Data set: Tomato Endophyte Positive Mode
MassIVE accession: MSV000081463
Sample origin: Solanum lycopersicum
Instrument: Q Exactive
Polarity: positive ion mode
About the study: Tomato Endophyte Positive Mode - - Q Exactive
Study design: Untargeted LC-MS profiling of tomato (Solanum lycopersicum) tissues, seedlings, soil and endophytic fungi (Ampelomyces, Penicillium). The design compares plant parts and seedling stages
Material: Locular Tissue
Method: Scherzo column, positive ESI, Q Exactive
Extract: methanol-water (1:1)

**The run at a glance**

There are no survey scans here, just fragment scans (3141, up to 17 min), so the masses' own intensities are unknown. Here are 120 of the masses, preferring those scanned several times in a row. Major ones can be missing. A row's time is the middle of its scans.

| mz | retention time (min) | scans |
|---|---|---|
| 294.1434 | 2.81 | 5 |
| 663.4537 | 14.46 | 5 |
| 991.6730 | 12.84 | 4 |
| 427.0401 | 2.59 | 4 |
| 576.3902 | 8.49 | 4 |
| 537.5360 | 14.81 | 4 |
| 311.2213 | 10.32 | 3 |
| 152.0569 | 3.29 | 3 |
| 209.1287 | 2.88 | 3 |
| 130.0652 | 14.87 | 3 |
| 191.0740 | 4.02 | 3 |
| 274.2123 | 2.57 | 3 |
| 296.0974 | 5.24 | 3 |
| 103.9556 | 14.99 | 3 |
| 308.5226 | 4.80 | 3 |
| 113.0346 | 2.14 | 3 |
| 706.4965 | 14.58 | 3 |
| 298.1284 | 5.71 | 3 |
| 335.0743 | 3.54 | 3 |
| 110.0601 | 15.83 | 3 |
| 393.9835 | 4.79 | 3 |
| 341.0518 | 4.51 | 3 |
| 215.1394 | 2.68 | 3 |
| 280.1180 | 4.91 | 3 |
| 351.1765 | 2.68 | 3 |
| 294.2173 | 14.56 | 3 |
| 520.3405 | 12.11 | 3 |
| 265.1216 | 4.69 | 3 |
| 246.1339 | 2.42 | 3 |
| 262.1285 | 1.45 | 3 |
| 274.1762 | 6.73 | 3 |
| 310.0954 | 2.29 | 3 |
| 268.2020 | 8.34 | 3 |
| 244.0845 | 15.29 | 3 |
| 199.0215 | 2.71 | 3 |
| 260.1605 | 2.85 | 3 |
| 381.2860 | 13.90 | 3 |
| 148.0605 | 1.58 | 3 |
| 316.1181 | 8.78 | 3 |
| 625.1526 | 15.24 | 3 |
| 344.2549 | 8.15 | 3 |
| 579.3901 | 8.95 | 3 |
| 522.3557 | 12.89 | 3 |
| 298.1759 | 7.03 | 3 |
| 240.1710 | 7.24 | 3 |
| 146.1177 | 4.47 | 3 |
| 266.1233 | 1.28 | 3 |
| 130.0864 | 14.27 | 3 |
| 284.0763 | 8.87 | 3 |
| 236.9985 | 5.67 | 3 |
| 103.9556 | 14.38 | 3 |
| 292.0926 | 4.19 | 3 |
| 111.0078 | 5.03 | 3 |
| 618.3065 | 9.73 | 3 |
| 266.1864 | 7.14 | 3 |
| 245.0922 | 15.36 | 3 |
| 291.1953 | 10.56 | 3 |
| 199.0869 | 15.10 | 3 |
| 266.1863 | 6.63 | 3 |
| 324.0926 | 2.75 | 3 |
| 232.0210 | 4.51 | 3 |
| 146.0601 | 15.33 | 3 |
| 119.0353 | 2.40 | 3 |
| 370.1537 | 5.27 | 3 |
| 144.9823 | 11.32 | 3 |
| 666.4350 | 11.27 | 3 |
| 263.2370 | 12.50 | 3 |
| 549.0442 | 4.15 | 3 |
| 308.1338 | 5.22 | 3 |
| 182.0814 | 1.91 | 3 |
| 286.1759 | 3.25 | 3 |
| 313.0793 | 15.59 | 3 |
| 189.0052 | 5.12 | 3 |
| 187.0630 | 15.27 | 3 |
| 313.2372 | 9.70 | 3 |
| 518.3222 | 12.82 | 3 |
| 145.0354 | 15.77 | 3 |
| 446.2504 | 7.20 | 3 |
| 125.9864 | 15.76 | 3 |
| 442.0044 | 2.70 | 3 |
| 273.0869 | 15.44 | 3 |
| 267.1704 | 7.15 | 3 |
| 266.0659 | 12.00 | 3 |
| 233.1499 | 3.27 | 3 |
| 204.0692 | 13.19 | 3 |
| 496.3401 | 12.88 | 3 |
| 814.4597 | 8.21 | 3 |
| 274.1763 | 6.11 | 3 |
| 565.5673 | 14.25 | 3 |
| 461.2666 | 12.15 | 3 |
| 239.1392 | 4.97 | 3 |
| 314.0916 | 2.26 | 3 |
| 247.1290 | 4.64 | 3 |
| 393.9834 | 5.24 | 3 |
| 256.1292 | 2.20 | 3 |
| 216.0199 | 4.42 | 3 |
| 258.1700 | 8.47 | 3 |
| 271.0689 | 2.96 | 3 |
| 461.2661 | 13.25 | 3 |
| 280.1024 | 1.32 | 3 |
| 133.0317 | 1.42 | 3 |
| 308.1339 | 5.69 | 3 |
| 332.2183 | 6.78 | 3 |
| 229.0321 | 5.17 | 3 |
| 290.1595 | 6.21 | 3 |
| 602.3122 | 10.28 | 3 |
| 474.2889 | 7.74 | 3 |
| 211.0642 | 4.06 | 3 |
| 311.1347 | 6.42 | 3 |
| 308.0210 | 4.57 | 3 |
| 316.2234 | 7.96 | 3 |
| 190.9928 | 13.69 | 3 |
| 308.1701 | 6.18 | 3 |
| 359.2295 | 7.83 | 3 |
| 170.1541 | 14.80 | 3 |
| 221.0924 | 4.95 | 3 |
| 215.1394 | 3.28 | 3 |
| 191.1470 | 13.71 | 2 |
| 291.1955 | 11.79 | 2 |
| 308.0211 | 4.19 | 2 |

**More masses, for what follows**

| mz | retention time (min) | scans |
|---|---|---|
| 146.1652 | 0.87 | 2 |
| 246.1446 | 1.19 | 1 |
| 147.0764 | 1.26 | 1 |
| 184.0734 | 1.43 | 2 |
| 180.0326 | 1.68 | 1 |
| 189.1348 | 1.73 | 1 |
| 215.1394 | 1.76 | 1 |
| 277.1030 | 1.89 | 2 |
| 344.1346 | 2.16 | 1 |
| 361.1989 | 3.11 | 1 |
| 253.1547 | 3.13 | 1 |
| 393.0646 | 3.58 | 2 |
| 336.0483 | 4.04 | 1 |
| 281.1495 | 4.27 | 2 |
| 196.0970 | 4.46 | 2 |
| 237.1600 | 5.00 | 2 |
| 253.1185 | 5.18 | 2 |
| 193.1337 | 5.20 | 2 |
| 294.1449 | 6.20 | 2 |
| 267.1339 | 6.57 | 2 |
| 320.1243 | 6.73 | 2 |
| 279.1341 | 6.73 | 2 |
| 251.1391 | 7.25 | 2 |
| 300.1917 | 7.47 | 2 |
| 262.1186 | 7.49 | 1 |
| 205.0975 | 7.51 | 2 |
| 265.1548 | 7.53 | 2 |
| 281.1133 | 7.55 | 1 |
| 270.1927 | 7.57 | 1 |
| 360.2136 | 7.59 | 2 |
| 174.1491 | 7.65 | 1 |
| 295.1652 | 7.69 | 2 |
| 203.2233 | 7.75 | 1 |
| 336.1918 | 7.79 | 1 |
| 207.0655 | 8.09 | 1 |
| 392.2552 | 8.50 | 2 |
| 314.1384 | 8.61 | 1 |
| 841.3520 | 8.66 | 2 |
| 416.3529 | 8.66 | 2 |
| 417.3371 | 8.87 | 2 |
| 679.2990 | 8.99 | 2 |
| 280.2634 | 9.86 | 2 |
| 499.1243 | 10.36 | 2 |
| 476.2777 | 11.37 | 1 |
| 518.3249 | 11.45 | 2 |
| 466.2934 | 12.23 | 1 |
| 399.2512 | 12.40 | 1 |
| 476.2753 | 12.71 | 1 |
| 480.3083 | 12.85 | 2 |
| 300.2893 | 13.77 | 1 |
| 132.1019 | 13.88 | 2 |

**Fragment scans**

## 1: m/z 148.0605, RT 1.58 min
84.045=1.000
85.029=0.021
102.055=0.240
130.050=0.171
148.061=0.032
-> C5H9NO4, seen as [M+H]+; assigned to glutamic acid, NC(CCC(=O)O)C(=O)O. Class: Carboxylic acids and derivatives.
Assigned peaks: 84.045: C4H6NO+ (loss of CH2O2 + H2O); 102.055: C4H8NO2+ (loss of CH2O2); 130.050: C5H8NO3+ (loss of H2O); 148.061: precursor
Possible structures for C5H9NO4 [M+H]+ (probability): 0.94 glutamic acid, NC(CCC(=O)O)C(=O)O; 0.06 none of these

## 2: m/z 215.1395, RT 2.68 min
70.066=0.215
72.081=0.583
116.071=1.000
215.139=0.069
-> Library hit: Valylproline; C10H18N2O3; [M+H]+; CC(C)C(N)C(=O)N1CCCC1C(=O)O.
Assigned peaks: 70.066: C4H8N+ pyrrolinium (proline/pyrrolidine immonium); 72.081: C4H10N+ valine immonium; 116.071: C5H10NO2+ (loss of C5H9NO); 215.139: precursor

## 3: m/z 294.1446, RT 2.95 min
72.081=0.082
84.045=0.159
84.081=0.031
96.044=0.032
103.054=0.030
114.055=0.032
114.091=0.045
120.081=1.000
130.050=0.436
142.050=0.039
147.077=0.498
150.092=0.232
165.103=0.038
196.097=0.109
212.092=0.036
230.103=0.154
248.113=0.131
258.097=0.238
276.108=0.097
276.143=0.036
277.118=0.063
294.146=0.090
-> Likely Phe-Gln, NC(=O)CCC(NC(=O)C(N)Cc1ccccc1)C(=O)O or a close isomer (C14H19N3O4, [M+H]+). Class: Carboxylic acids and derivatives.
Assigned peaks: 72.081: C4H10N+; 84.045: C4H6NO+; 114.091: C6H12NO+; 120.081: C8H10N+; 130.050: C5H8NO3+; 147.077: C5H11N2O3+; 150.092: C9H12NO+; 196.097: C10H14NO3+ (loss of C4H6N2O); 277.118: C14H17N2O4+ (loss of NH3); 294.146: precursor

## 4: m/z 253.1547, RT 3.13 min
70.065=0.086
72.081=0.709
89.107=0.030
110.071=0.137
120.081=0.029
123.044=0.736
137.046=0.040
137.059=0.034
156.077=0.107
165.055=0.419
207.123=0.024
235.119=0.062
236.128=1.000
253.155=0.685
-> Likely N-(4-aminobutyl)-3-(3,4-dihydroxyphenyl)propanimidic acid, NCCCCNC(=O)CCc1ccc(O)c(O)c1 (C13H20N2O3, [M+H]+). Class: Phenols.
Assigned peaks: 70.065: C4H8N+; 72.081: C4H10N+; 123.044: C7H7O2+; 165.055: C9H9O3+ (loss of C4H12N2); 236.128: C13H18NO3+ (loss of NH3); 253.155: precursor
Possible structures for C13H20N2O3 [M+H]+ (probability): 0.76 N-(4-aminobutyl)-3-(3,4-dihydroxyphenyl)propanimidic acid, NCCCCNC(=O)CCc1ccc(O)c(O)c1; 0.24 none of these

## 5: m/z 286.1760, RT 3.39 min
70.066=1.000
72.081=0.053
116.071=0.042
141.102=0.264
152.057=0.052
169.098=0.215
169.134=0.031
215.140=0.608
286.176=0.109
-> [M+H]+ of C13H23N3O4; a weak lead is Ala-Pro-Val, CC(N)C(=O)N1CCCC1C(=O)NC(C(=O)O)C(C)C or something close to it. Class: Carboxylic acids and derivatives.
Assigned peaks: 70.066: C4H8N+; 72.081: C4H10N+; 116.071: C5H10NO2+; 141.102: C7H13N2O+; 169.098: C8H13N2O2+; 215.140: C10H19N2O3+ (loss of C3H5NO); 286.176: precursor

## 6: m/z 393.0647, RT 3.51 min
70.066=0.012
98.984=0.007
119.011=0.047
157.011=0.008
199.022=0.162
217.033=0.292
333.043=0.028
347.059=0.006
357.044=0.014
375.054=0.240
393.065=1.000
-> Likely Digalacturonate, O=C(O)C1OC(OC2C(C(=O)O)OC(O)C(O)C2O)C(O)C(O)C1O or a close isomer (C12H18O13, [M+Na]+).
Assigned peaks: 119.011: C5H4NaO2+; 199.022: C6H8NaO6+; 217.033: C6H10NaO7+; 333.043: C10H14NaO11+ (loss of C2H4O2); 375.054: C12H16NaO12+ (loss of H2O); 393.065: precursor

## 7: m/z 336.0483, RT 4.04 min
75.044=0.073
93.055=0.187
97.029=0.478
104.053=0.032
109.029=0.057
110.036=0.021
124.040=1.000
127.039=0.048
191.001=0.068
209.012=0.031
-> Likely nicotinate mononucleotide, O=C([O-])c1ccc[n+](C2OC(COP(=O)(O)O)C(O)C2O)c1 (C11H14NO9P, [M+H]+).
Assigned peaks: 75.044: C3H7O2+; 93.055: C3H9O3+; 97.029: C5H5O2+; 109.029: C6H5O2+; 124.040: C6H6NO2+; 127.039: C6H7O3+
Possible structures for C11H14NO9P [M+H]+ (probability): 0.75 nicotinate mononucleotide, O=C([O-])c1ccc[n+](C2OC(COP(=O)(O)O)C(O)C2O)c1; 0.09 O=C(O)c1cccc[n+]1C1OC(COP(=O)([O-])O)C(O)C1O; 0.05 O=C(OC1OC(COP(=O)(O)O)C(O)C1O)c1cccnc1; 0.03 COP(=O)([O-])OC1OC([n+]2cccc(C(=O)O)c2)C(O)C1O; 0.08 none of these

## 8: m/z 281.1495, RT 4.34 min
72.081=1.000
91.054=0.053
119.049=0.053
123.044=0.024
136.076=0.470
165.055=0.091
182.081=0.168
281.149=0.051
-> [M+H]+, C14H20N2O4, CC(C)C(N)C(=O)NC(Cc1ccc(O)cc1)C(=O)O, Val-Tyr [level 2]. Belongs to Organic acids and derivatives > Carboxylic acids and derivatives.
Assigned peaks: 72.081: C4H10N+ valine immonium; 91.054: C7H7+ benzyl/tropylium; 119.049: C8H7O+; 123.044: C7H7O2+; 136.076: C8H10NO+ tyrosine immonium; 165.055: C9H9O3+; 182.081: C9H12NO3+ (loss of C5H9NO); 281.149: precursor

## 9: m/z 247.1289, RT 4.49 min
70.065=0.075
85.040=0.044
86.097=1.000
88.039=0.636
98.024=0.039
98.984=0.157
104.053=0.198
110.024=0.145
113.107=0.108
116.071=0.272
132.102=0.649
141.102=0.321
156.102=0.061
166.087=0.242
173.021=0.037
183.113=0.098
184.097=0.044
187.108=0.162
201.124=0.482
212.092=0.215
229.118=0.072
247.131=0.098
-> Level 3: C10H18N2O5 | [M+H]+ | aspartylleucine or isomer | CC(C)CC(NC(=O)C(N)CC(=O)O)C(=O)O. Compound class: Organic acids and derivatives / Carboxylic acids and derivatives.
Assigned peaks: 70.065: C4H8N+; 85.040: C3H5N2O+; 86.097: C5H12N+; 88.039: C3H6NO2+; 98.024: C4H4NO2+; 110.024: C5H4NO2+; 113.107: C6H13N2+; 116.071: C5H10NO2+; 132.102: C6H14NO2+; 141.102: C7H13N2O+; 156.102: C8H14NO2+ (loss of C2H5NO3); 166.087: C9H12NO2+; 183.113: C9H15N2O2+ (loss of CH2O2 + H2O); 184.097: C9H14NO3+ (loss of CH5NO2); 187.108: C8H15N2O3+ (loss of C2H4O2); 201.124: C9H17N2O3+ (loss of CH2O2); 212.092: C10H14NO4+ (loss of H2O + NH3); 229.118: C10H17N2O4+ (loss of H2O); 247.131: precursor

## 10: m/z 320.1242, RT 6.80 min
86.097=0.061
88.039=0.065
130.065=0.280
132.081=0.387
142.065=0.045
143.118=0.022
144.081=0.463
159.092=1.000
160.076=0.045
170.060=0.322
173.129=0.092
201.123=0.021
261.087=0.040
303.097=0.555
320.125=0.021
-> Likely Tryptophyl-Aspartate, NC(Cc1c[nH]c2ccccc12)C(=O)NC(CC(=O)O)C(=O)O or a close isomer (C15H17N3O5, [M+H]+).
Assigned peaks: 86.097: C5H12N+; 88.039: C3H6NO2+; 130.065: C9H8N+; 132.081: C9H10N+; 142.065: C10H8N+; 144.081: C10H10N+; 159.092: C10H11N2+; 160.076: C10H10NO+; 170.060: C11H8NO+; 303.097: C15H15N2O5+ (loss of NH3); 320.125: precursor

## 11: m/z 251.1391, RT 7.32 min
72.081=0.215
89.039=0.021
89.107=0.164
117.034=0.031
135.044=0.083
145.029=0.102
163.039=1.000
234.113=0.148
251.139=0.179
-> [M+H]+ of Caffeoyl putrescin (C13H18N2O3); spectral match. NCCCCNC(=O)C=Cc1ccc(O)c(O)c1.
Assigned peaks: 72.081: C4H10N+; 89.039: C7H5+; 89.107: C4H13N2+; 117.034: C8H5O+; 135.044: C8H7O2+; 163.039: C9H7O3+ caffeoyl acylium; 234.113: C13H16NO3+ (loss of NH3); 251.139: precursor

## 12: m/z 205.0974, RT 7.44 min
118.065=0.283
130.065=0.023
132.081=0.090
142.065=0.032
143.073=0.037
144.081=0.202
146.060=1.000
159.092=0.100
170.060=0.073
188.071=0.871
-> Tryptophan, C11H12N2O2, [M+H]+, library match (level 2). SMILES NC(Cc1c[nH]c2ccccc12)C(=O)O.
Assigned peaks: 118.065: C8H8N+ (loss of C3H5NO2); 130.065: C9H8N+ indolylmethyl (quinolinium); 132.081: C9H10N+ (loss of C2H3NO2); 142.065: C10H8N+ (loss of CH5NO2); 144.081: C10H10N+ (loss of CH3NO2); 146.060: C9H8NO+ (loss of C2H5NO); 159.092: C10H11N2+ tryptophan immonium; 170.060: C11H8NO+ (loss of H2O + NH3); 188.071: C11H10NO2+ (loss of NH3)

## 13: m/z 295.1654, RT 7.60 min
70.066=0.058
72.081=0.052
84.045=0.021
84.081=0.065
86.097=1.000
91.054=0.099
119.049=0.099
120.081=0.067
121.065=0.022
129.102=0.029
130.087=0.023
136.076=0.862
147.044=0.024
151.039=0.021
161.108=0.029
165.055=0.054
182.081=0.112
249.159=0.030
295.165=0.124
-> [M+H]+ of C15H22N2O4. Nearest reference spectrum Ile-Tyr, CCC(C)C(N)C(=O)NC(Cc1ccc(O)cc1)C(=O)O; the fit is partial, so an isomer is as likely.
Assigned peaks: 70.066: C4H8N+; 84.081: C5H10N+; 86.097: C5H12N+; 91.054: C7H7+; 119.049: C8H7O+; 120.081: C8H10N+; 129.102: C6H13N2O+; 136.076: C8H10NO+; 147.044: C9H7O2+; 165.055: C9H9O3+; 182.081: C9H12NO3+; 249.159: C14H21N2O2+ (loss of CH2O2); 295.165: precursor

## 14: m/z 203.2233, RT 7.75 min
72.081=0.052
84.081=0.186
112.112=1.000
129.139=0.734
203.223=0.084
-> C10H26N4, seen as [M+H]+; assigned to Spermine, NCCCNCCCCNCCCN. Some main peaks are unassigned, so the spectrum may be mixed.

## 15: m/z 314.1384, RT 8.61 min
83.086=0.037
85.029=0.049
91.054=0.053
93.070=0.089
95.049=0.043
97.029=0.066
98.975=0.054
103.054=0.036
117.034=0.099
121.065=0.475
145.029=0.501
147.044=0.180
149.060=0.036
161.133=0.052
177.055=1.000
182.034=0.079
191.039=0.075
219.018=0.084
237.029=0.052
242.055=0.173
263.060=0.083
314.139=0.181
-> Formula C18H19NO4, ion [M+H]+. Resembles feruloyltyramine (c1(O)ccc(CCNC(=O)C=Cc2ccc(O)c(OC)c2)cc1) but not peak for peak; possibly an isomer.
Assigned peaks: 91.054: C7H7+; 93.070: C7H9+; 103.054: C8H7+; 117.034: C8H5O+; 121.065: C8H9O+; 145.029: C9H5O2+; 147.044: C9H7O2+; 149.060: C9H9O2+; 177.055: C10H9O3+; 314.139: precursor

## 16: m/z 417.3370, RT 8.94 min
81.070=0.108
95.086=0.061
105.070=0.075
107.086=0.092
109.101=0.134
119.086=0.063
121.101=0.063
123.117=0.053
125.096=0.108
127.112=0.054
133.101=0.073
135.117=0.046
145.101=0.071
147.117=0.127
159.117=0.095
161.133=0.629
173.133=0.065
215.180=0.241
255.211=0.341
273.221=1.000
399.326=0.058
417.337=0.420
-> Level 3: C27H44O3 | [M+H]+ | Tigogenin or isomer | CC1CCC2(OC1)OC1CC3C4CCC5CC(O)CCC5(C)C4CCC3(C)C1C2C. (Prenol lipids).
Assigned peaks: 81.070: C6H9+; 95.086: C7H11+; 105.070: C8H9+; 107.086: C8H11+; 109.101: C8H13+; 119.086: C9H11+; 121.101: C9H13+; 123.117: C9H15+; 125.096: C8H13O+; 133.101: C10H13+; 135.117: C10H15+; 145.101: C11H13+; 147.117: C11H15+; 159.117: C12H15+; 161.133: C12H17+; 173.133: C13H17+; 255.211: C19H27+; 273.221: C19H29O+; 417.337: precursor

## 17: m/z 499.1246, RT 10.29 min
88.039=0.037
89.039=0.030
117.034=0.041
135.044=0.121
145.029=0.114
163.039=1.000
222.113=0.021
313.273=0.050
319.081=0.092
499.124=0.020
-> Level 2: Isochlorogenic acid A | C25H24O12 | [M+H-H2O]+ | O=C(C=Cc1ccc(O)c(O)c1)OC1CC(O)(C(=O)O)CC(OC(=O)C=Cc2ccc(O)c(O)c2)C1O The spectrum does not separate it from Cynarin (O=C(C=Cc1ccc(O)c(O)c1)OC1CC(OC(=O)C=Cc2ccc(O)c(O)c2)(C(=O)O)CC(O)C1O).
Assigned peaks: 89.039: C7H5+; 117.034: C8H5O+; 135.044: C8H7O2+; 145.029: C9H5O2+; 163.039: C9H7O3+; 319.081: C16H15O7+; 499.124: precursor

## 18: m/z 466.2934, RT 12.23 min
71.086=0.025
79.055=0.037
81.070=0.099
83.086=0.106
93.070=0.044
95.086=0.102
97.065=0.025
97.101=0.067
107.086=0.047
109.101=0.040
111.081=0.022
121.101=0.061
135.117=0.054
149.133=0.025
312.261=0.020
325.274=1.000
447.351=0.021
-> Level 3: LPE 17:1 | C22H44NO7P | [M+H]+.
Assigned peaks: 81.070: C6H9+; 83.086: C6H11+; 93.070: C7H9+; 95.086: C7H11+; 97.101: C7H13+; 107.086: C8H11+; 121.101: C9H13+; 135.117: C10H15+; 325.274: C20H37O3+

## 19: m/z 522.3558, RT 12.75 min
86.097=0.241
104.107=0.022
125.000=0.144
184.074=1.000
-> [M+H]+ of LPC 18:1, C26H52NO7P (rule-based lipid annotation).
Assigned peaks: 86.097: C5H12N+; 125.000: C2H6O4P+; 184.074: C5H15NO4P+

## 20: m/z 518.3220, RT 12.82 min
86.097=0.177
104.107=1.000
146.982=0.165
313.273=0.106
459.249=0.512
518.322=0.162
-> C24H50NO7P, seen as [M+Na]+: LPC 16:0.
Assigned peaks: 86.097: C5H12N+; 104.107: C5H14NO+; 146.982: C2H5NaO4P+; 313.273: C19H37O3+; 459.249: C21H41NaO7P+ (loss of C3H9N); 518.322: precursor

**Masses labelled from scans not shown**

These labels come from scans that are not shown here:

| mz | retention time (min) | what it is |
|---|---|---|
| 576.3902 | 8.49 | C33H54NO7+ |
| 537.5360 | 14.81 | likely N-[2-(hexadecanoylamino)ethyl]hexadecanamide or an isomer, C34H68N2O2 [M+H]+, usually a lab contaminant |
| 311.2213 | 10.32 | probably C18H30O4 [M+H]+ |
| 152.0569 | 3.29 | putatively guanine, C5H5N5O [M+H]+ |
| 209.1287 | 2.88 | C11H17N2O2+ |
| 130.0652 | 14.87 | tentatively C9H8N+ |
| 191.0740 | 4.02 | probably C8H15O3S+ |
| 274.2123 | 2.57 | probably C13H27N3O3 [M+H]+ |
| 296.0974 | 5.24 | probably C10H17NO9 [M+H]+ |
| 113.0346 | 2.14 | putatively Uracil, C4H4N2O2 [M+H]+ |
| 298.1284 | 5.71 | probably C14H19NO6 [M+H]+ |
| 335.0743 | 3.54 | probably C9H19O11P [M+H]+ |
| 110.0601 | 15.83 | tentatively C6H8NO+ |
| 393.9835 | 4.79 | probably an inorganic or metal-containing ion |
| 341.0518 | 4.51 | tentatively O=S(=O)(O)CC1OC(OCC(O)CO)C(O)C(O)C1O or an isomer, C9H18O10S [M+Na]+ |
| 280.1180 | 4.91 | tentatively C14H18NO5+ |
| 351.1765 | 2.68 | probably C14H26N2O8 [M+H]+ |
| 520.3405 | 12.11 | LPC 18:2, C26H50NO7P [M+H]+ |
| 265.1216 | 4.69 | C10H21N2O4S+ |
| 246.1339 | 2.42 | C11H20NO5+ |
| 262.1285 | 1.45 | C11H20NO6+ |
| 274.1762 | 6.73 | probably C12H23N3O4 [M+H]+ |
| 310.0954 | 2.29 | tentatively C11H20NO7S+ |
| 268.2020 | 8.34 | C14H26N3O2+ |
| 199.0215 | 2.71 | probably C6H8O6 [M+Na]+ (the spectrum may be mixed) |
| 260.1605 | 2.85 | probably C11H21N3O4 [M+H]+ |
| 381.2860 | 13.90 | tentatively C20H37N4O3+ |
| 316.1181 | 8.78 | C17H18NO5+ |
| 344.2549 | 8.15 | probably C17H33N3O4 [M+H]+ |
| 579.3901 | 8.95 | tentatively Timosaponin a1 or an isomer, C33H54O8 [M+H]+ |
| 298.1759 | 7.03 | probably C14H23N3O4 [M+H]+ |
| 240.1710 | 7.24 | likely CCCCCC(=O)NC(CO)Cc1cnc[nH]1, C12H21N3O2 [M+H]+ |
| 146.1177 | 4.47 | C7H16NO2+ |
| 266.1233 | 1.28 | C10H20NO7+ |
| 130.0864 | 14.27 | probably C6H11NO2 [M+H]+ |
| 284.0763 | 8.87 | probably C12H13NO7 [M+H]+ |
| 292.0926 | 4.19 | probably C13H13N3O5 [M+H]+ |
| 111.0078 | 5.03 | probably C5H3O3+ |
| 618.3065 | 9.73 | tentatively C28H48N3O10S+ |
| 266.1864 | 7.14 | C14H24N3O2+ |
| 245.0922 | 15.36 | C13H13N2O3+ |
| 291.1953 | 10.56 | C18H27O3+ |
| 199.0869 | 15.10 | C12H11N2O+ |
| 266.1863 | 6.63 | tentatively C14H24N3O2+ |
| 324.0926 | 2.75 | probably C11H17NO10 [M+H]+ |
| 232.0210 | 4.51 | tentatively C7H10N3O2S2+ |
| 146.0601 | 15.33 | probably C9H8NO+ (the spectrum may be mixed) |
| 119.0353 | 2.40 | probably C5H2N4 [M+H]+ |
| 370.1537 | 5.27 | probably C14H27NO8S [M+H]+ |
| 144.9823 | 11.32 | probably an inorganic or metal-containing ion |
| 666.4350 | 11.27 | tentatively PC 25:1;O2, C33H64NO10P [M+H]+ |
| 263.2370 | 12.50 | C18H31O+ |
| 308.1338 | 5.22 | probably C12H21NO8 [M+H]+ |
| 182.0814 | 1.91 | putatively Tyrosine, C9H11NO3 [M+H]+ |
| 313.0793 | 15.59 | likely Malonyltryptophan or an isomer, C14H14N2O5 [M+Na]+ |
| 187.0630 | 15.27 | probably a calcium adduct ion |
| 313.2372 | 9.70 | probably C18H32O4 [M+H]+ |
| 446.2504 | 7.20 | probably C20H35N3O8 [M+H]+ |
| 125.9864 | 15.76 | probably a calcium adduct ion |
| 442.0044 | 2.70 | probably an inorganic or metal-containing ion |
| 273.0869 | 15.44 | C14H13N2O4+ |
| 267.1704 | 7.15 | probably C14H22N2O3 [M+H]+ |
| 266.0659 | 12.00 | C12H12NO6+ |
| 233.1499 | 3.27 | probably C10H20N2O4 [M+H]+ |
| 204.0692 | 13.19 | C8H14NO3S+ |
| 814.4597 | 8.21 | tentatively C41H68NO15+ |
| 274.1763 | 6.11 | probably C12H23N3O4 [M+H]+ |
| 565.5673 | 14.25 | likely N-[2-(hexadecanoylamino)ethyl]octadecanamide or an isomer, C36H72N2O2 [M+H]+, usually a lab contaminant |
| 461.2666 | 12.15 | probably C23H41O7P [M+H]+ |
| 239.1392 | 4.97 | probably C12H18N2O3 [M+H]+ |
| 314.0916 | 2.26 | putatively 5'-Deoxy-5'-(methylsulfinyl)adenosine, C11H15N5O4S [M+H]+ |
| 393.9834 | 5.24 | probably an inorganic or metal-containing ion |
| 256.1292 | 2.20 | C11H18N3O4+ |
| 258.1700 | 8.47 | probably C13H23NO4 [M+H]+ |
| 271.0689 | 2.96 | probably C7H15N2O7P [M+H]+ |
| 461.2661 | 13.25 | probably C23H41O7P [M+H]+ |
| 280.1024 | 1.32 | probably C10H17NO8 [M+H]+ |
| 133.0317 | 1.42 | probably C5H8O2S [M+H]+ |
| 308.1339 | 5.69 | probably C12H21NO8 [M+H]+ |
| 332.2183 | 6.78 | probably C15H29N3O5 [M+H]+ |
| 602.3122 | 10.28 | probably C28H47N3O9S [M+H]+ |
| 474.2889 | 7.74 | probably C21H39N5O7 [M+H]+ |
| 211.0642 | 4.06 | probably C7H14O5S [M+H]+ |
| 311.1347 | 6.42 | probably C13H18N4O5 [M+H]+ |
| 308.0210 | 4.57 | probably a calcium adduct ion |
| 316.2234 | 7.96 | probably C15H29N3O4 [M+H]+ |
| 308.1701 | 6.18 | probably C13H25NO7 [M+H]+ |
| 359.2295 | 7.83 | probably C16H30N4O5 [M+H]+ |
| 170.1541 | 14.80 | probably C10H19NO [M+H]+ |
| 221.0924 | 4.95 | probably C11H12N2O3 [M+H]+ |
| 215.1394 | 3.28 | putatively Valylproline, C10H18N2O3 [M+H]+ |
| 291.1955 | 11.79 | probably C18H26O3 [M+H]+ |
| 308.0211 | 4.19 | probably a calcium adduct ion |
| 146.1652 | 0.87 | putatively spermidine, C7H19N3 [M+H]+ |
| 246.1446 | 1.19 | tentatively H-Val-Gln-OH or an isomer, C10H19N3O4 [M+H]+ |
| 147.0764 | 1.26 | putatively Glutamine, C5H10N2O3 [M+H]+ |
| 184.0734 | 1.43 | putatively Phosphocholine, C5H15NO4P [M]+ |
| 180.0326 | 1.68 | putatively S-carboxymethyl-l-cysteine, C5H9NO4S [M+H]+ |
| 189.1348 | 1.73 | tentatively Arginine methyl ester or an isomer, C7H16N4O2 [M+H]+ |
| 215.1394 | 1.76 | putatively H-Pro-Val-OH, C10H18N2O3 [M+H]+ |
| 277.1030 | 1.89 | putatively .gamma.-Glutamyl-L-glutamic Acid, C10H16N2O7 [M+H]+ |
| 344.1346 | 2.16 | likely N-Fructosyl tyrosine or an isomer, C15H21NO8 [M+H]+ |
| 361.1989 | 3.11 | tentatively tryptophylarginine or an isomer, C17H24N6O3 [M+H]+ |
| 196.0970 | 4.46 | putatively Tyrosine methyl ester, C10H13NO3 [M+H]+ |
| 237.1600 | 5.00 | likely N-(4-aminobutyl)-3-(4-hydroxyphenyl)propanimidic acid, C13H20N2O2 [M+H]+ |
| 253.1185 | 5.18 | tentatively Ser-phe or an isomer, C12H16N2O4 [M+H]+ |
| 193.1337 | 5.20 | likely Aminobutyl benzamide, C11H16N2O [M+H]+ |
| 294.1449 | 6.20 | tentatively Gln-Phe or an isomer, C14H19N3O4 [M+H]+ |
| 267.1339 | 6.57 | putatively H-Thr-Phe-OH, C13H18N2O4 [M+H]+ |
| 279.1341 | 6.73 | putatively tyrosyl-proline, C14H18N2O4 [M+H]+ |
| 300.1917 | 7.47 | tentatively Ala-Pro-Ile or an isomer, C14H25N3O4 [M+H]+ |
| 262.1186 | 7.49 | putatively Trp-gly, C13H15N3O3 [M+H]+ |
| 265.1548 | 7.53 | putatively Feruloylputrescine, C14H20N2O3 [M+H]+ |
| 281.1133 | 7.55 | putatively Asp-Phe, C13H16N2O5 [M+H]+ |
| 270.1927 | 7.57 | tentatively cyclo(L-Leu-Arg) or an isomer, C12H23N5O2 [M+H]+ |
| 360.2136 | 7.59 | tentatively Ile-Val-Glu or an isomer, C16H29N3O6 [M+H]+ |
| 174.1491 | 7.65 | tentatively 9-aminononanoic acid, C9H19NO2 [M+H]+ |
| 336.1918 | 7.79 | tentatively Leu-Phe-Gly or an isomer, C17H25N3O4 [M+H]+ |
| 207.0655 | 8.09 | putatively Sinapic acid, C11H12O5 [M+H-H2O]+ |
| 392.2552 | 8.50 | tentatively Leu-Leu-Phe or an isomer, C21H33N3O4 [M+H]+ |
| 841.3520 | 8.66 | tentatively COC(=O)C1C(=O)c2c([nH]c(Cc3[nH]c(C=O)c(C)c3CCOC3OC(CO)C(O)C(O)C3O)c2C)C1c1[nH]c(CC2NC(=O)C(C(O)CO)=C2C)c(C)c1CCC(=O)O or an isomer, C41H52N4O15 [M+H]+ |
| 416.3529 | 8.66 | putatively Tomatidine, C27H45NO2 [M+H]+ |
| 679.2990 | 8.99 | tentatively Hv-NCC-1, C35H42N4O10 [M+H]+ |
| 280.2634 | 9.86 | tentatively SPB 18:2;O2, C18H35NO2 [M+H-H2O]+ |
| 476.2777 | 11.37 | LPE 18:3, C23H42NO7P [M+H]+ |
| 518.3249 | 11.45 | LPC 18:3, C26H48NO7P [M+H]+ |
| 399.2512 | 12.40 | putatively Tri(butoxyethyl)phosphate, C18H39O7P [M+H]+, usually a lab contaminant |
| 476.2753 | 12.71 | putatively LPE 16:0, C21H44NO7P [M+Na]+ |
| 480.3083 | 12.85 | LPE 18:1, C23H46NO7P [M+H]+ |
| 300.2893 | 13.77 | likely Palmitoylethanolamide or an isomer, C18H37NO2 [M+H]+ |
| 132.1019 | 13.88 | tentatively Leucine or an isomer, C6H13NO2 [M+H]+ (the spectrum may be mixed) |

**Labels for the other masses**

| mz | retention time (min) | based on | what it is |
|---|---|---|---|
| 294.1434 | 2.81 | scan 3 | likely Phe-Gln or an isomer, C14H19N3O4 [M+H]+ |
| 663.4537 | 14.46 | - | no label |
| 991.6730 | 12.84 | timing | probably [2M+H]+ of the molecule that gives 518.3222 (putatively LPC 16:0) |
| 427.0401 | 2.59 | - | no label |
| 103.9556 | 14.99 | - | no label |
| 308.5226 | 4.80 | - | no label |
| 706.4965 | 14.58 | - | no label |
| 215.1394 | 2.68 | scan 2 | putatively Valylproline, C10H18N2O3 [M+H]+ |
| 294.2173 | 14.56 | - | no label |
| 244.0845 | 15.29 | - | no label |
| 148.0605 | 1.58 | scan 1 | glutamic acid, C5H9NO4 [M+H]+ |
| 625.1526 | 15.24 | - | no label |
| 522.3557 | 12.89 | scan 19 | LPC 18:1, C26H52NO7P [M+H]+ |
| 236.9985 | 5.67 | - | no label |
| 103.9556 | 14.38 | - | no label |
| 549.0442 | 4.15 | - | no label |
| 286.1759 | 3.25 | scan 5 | tentatively Ala-Pro-Val or an isomer, C13H23N3O4 [M+H]+ |
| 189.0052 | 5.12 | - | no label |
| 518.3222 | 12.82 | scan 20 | putatively LPC 16:0, C24H50NO7P [M+Na]+ |
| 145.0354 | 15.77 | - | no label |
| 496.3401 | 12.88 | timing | probably [M+H]+ of the molecule that gives 518.3222 (putatively LPC 16:0) |
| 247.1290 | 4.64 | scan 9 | tentatively aspartylleucine or an isomer, C10H18N2O5 [M+H]+ |
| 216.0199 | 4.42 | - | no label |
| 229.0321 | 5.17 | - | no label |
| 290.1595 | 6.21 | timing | probably [M+H-H2O]+ of the molecule that gives 308.1701 (C13H25NO7) |
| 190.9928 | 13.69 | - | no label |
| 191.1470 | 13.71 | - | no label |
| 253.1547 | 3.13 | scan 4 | likely N-(4-aminobutyl)-3-(3,4-dihydroxyphenyl)propanimidic acid, C13H20N2O3 [M+H]+ |
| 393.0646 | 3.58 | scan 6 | likely Digalacturonate or an isomer, C12H18O13 [M+Na]+ |
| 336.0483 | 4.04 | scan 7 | likely nicotinate mononucleotide, C11H14NO9P [M+H]+ |
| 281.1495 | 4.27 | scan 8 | putatively Val-Tyr, C14H20N2O4 [M+H]+ |
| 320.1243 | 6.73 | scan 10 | likely Tryptophyl-Aspartate or an isomer, C15H17N3O5 [M+H]+ |
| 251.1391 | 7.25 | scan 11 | putatively Caffeoyl putrescin, C13H18N2O3 [M+H]+ |
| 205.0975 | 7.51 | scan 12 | putatively Tryptophan, C11H12N2O2 [M+H]+ |
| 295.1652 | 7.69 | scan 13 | tentatively Ile-Tyr or an isomer, C15H22N2O4 [M+H]+ |
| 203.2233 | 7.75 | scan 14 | likely Spermine, C10H26N4 [M+H]+ (the spectrum may be mixed) |
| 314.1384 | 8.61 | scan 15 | tentatively feruloyltyramine or an isomer, C18H19NO4 [M+H]+ |
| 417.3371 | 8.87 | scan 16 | tentatively Tigogenin or an isomer, C27H44O3 [M+H]+ |
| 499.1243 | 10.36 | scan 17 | putatively Isochlorogenic acid A or an isomer, C25H24O12 [M+H-H2O]+ |
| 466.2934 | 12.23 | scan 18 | LPE 17:1, C22H44NO7P [M+H]+ |

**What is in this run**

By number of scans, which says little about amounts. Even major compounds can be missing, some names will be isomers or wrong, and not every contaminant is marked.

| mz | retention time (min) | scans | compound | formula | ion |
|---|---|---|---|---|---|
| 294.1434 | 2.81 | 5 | likely Phe-Gln or an isomer | C14H19N3O4 | [M+H]+ |
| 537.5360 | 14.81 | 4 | likely N-[2-(hexadecanoylamino)ethyl]hexadecanamide or an isomer, usually a lab contaminant | C34H68N2O2 | [M+H]+ |
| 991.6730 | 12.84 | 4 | putatively LPC 16:0 | C24H50NO7P | probably [2M+H]+ |
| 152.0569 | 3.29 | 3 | putatively guanine | C5H5N5O | [M+H]+ |
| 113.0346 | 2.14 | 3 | putatively Uracil | C4H4N2O2 | [M+H]+ |
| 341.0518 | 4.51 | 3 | tentatively O=S(=O)(O)CC1OC(OCC(O)CO)C(O)C(O)C1O or an isomer | C9H18O10S | [M+Na]+ |
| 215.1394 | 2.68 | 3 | putatively Valylproline | C10H18N2O3 | [M+H]+ |
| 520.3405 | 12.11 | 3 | LPC 18:2 | C26H50NO7P | [M+H]+ |
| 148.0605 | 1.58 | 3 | glutamic acid | C5H9NO4 | [M+H]+ |
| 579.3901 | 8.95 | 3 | tentatively Timosaponin a1 or an isomer | C33H54O8 | [M+H]+ |
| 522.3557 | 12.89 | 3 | LPC 18:1 | C26H52NO7P | [M+H]+ |
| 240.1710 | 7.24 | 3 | likely CCCCCC(=O)NC(CO)Cc1cnc[nH]1 | C12H21N3O2 | [M+H]+ |
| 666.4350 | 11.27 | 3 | tentatively PC 25:1;O2 | C33H64NO10P | [M+H]+ |
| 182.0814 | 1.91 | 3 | putatively Tyrosine | C9H11NO3 | [M+H]+ |
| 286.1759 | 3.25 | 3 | tentatively Ala-Pro-Val or an isomer | C13H23N3O4 | [M+H]+ |
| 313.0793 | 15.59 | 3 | likely Malonyltryptophan or an isomer | C14H14N2O5 | [M+Na]+ |
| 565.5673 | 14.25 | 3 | likely N-[2-(hexadecanoylamino)ethyl]octadecanamide or an isomer, usually a lab contaminant | C36H72N2O2 | [M+H]+ |
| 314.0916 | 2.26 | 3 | putatively 5'-Deoxy-5'-(methylsulfinyl)adenosine | C11H15N5O4S | [M+H]+ |
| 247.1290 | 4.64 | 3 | tentatively aspartylleucine or an isomer | C10H18N2O5 | [M+H]+ |
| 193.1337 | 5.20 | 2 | likely Aminobutyl benzamide | C11H16N2O | [M+H]+ |
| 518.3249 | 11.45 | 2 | LPC 18:3 | C26H48NO7P | [M+H]+ |
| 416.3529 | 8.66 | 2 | putatively Tomatidine | C27H45NO2 | [M+H]+ |
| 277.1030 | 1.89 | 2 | putatively .gamma.-Glutamyl-L-glutamic Acid | C10H16N2O7 | [M+H]+ |
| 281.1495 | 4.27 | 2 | putatively Val-Tyr | C14H20N2O4 | [M+H]+ |
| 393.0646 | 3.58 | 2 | likely Digalacturonate or an isomer | C12H18O13 | [M+Na]+ |
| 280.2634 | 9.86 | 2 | tentatively SPB 18:2;O2 | C18H35NO2 | [M+H-H2O]+ |
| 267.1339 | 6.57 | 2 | putatively H-Thr-Phe-OH | C13H18N2O4 | [M+H]+ |
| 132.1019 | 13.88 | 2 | tentatively Leucine or an isomer (the spectrum may be mixed) | C6H13NO2 | [M+H]+ |
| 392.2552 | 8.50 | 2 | tentatively Leu-Leu-Phe or an isomer | C21H33N3O4 | [M+H]+ |
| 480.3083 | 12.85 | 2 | LPE 18:1 | C23H46NO7P | [M+H]+ |
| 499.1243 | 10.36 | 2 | putatively Isochlorogenic acid A or an isomer | C25H24O12 | [M+H-H2O]+ |
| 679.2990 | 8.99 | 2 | tentatively Hv-NCC-1 | C35H42N4O10 | [M+H]+ |
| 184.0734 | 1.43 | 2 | putatively Phosphocholine | C5H15NO4P | [M]+ |
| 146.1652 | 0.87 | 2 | putatively spermidine | C7H19N3 | [M+H]+ |
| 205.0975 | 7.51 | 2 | putatively Tryptophan | C11H12N2O2 | [M+H]+ |
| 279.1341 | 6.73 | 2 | putatively tyrosyl-proline | C14H18N2O4 | [M+H]+ |
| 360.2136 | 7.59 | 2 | tentatively Ile-Val-Glu or an isomer | C16H29N3O6 | [M+H]+ |
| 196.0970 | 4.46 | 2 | putatively Tyrosine methyl ester | C10H13NO3 | [M+H]+ |
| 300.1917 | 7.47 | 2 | tentatively Ala-Pro-Ile or an isomer | C14H25N3O4 | [M+H]+ |
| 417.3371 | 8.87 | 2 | tentatively Tigogenin or an isomer | C27H44O3 | [M+H]+ |
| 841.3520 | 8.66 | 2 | tentatively COC(=O)C1C(=O)c2c([nH]c(Cc3[nH]c(C=O)c(C)c3CCOC3OC(CO)C(O)C(O)C3O)c2C)C1c1[nH]c(CC2NC(=O)C(C(O)CO)=C2C)c(C)c1CCC(=O)O or an isomer | C41H52N4O15 | [M+H]+ |
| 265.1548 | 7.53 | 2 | putatively Feruloylputrescine | C14H20N2O3 | [M+H]+ |
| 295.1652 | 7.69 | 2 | tentatively Ile-Tyr or an isomer | C15H22N2O4 | [M+H]+ |
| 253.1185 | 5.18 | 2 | tentatively Ser-phe or an isomer | C12H16N2O4 | [M+H]+ |
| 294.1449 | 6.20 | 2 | tentatively Gln-Phe or an isomer | C14H19N3O4 | [M+H]+ |
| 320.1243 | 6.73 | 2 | likely Tryptophyl-Aspartate or an isomer | C15H17N3O5 | [M+H]+ |
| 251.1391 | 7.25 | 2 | putatively Caffeoyl putrescin | C13H18N2O3 | [M+H]+ |
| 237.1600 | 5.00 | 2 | likely N-(4-aminobutyl)-3-(4-hydroxyphenyl)propanimidic acid | C13H20N2O2 | [M+H]+ |
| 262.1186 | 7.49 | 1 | putatively Trp-gly | C13H15N3O3 | [M+H]+ |
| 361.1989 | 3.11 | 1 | tentatively tryptophylarginine or an isomer | C17H24N6O3 | [M+H]+ |
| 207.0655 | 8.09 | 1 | putatively Sinapic acid | C11H12O5 | [M+H-H2O]+ |
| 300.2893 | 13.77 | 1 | likely Palmitoylethanolamide or an isomer | C18H37NO2 | [M+H]+ |
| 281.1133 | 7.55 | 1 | putatively Asp-Phe | C13H16N2O5 | [M+H]+ |
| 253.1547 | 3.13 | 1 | likely N-(4-aminobutyl)-3-(3,4-dihydroxyphenyl)propanimidic acid | C13H20N2O3 | [M+H]+ |
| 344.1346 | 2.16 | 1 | likely N-Fructosyl tyrosine or an isomer | C15H21NO8 | [M+H]+ |
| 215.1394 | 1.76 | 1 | putatively H-Pro-Val-OH | C10H18N2O3 | [M+H]+ |
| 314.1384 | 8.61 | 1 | tentatively feruloyltyramine or an isomer | C18H19NO4 | [M+H]+ |
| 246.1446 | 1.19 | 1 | tentatively H-Val-Gln-OH or an isomer | C10H19N3O4 | [M+H]+ |
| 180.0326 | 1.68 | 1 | putatively S-carboxymethyl-l-cysteine | C5H9NO4S | [M+H]+ |
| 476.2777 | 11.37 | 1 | LPE 18:3 | C23H42NO7P | [M+H]+ |
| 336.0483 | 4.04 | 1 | likely nicotinate mononucleotide | C11H14NO9P | [M+H]+ |
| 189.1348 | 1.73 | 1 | tentatively Arginine methyl ester or an isomer | C7H16N4O2 | [M+H]+ |
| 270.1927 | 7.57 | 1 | tentatively cyclo(L-Leu-Arg) or an isomer | C12H23N5O2 | [M+H]+ |
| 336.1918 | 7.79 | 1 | tentatively Leu-Phe-Gly or an isomer | C17H25N3O4 | [M+H]+ |
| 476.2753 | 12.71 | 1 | putatively LPE 16:0 | C21H44NO7P | [M+Na]+ |
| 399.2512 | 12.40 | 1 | putatively Tri(butoxyethyl)phosphate, usually a lab contaminant | C18H39O7P | [M+H]+ |
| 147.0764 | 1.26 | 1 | putatively Glutamine | C5H10N2O3 | [M+H]+ |
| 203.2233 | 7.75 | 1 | likely Spermine (the spectrum may be mixed) | C10H26N4 | [M+H]+ |
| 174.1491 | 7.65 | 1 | tentatively 9-aminononanoic acid | C9H19NO2 | [M+H]+ |
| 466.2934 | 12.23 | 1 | LPE 17:1 | C22H44NO7P | [M+H]+ |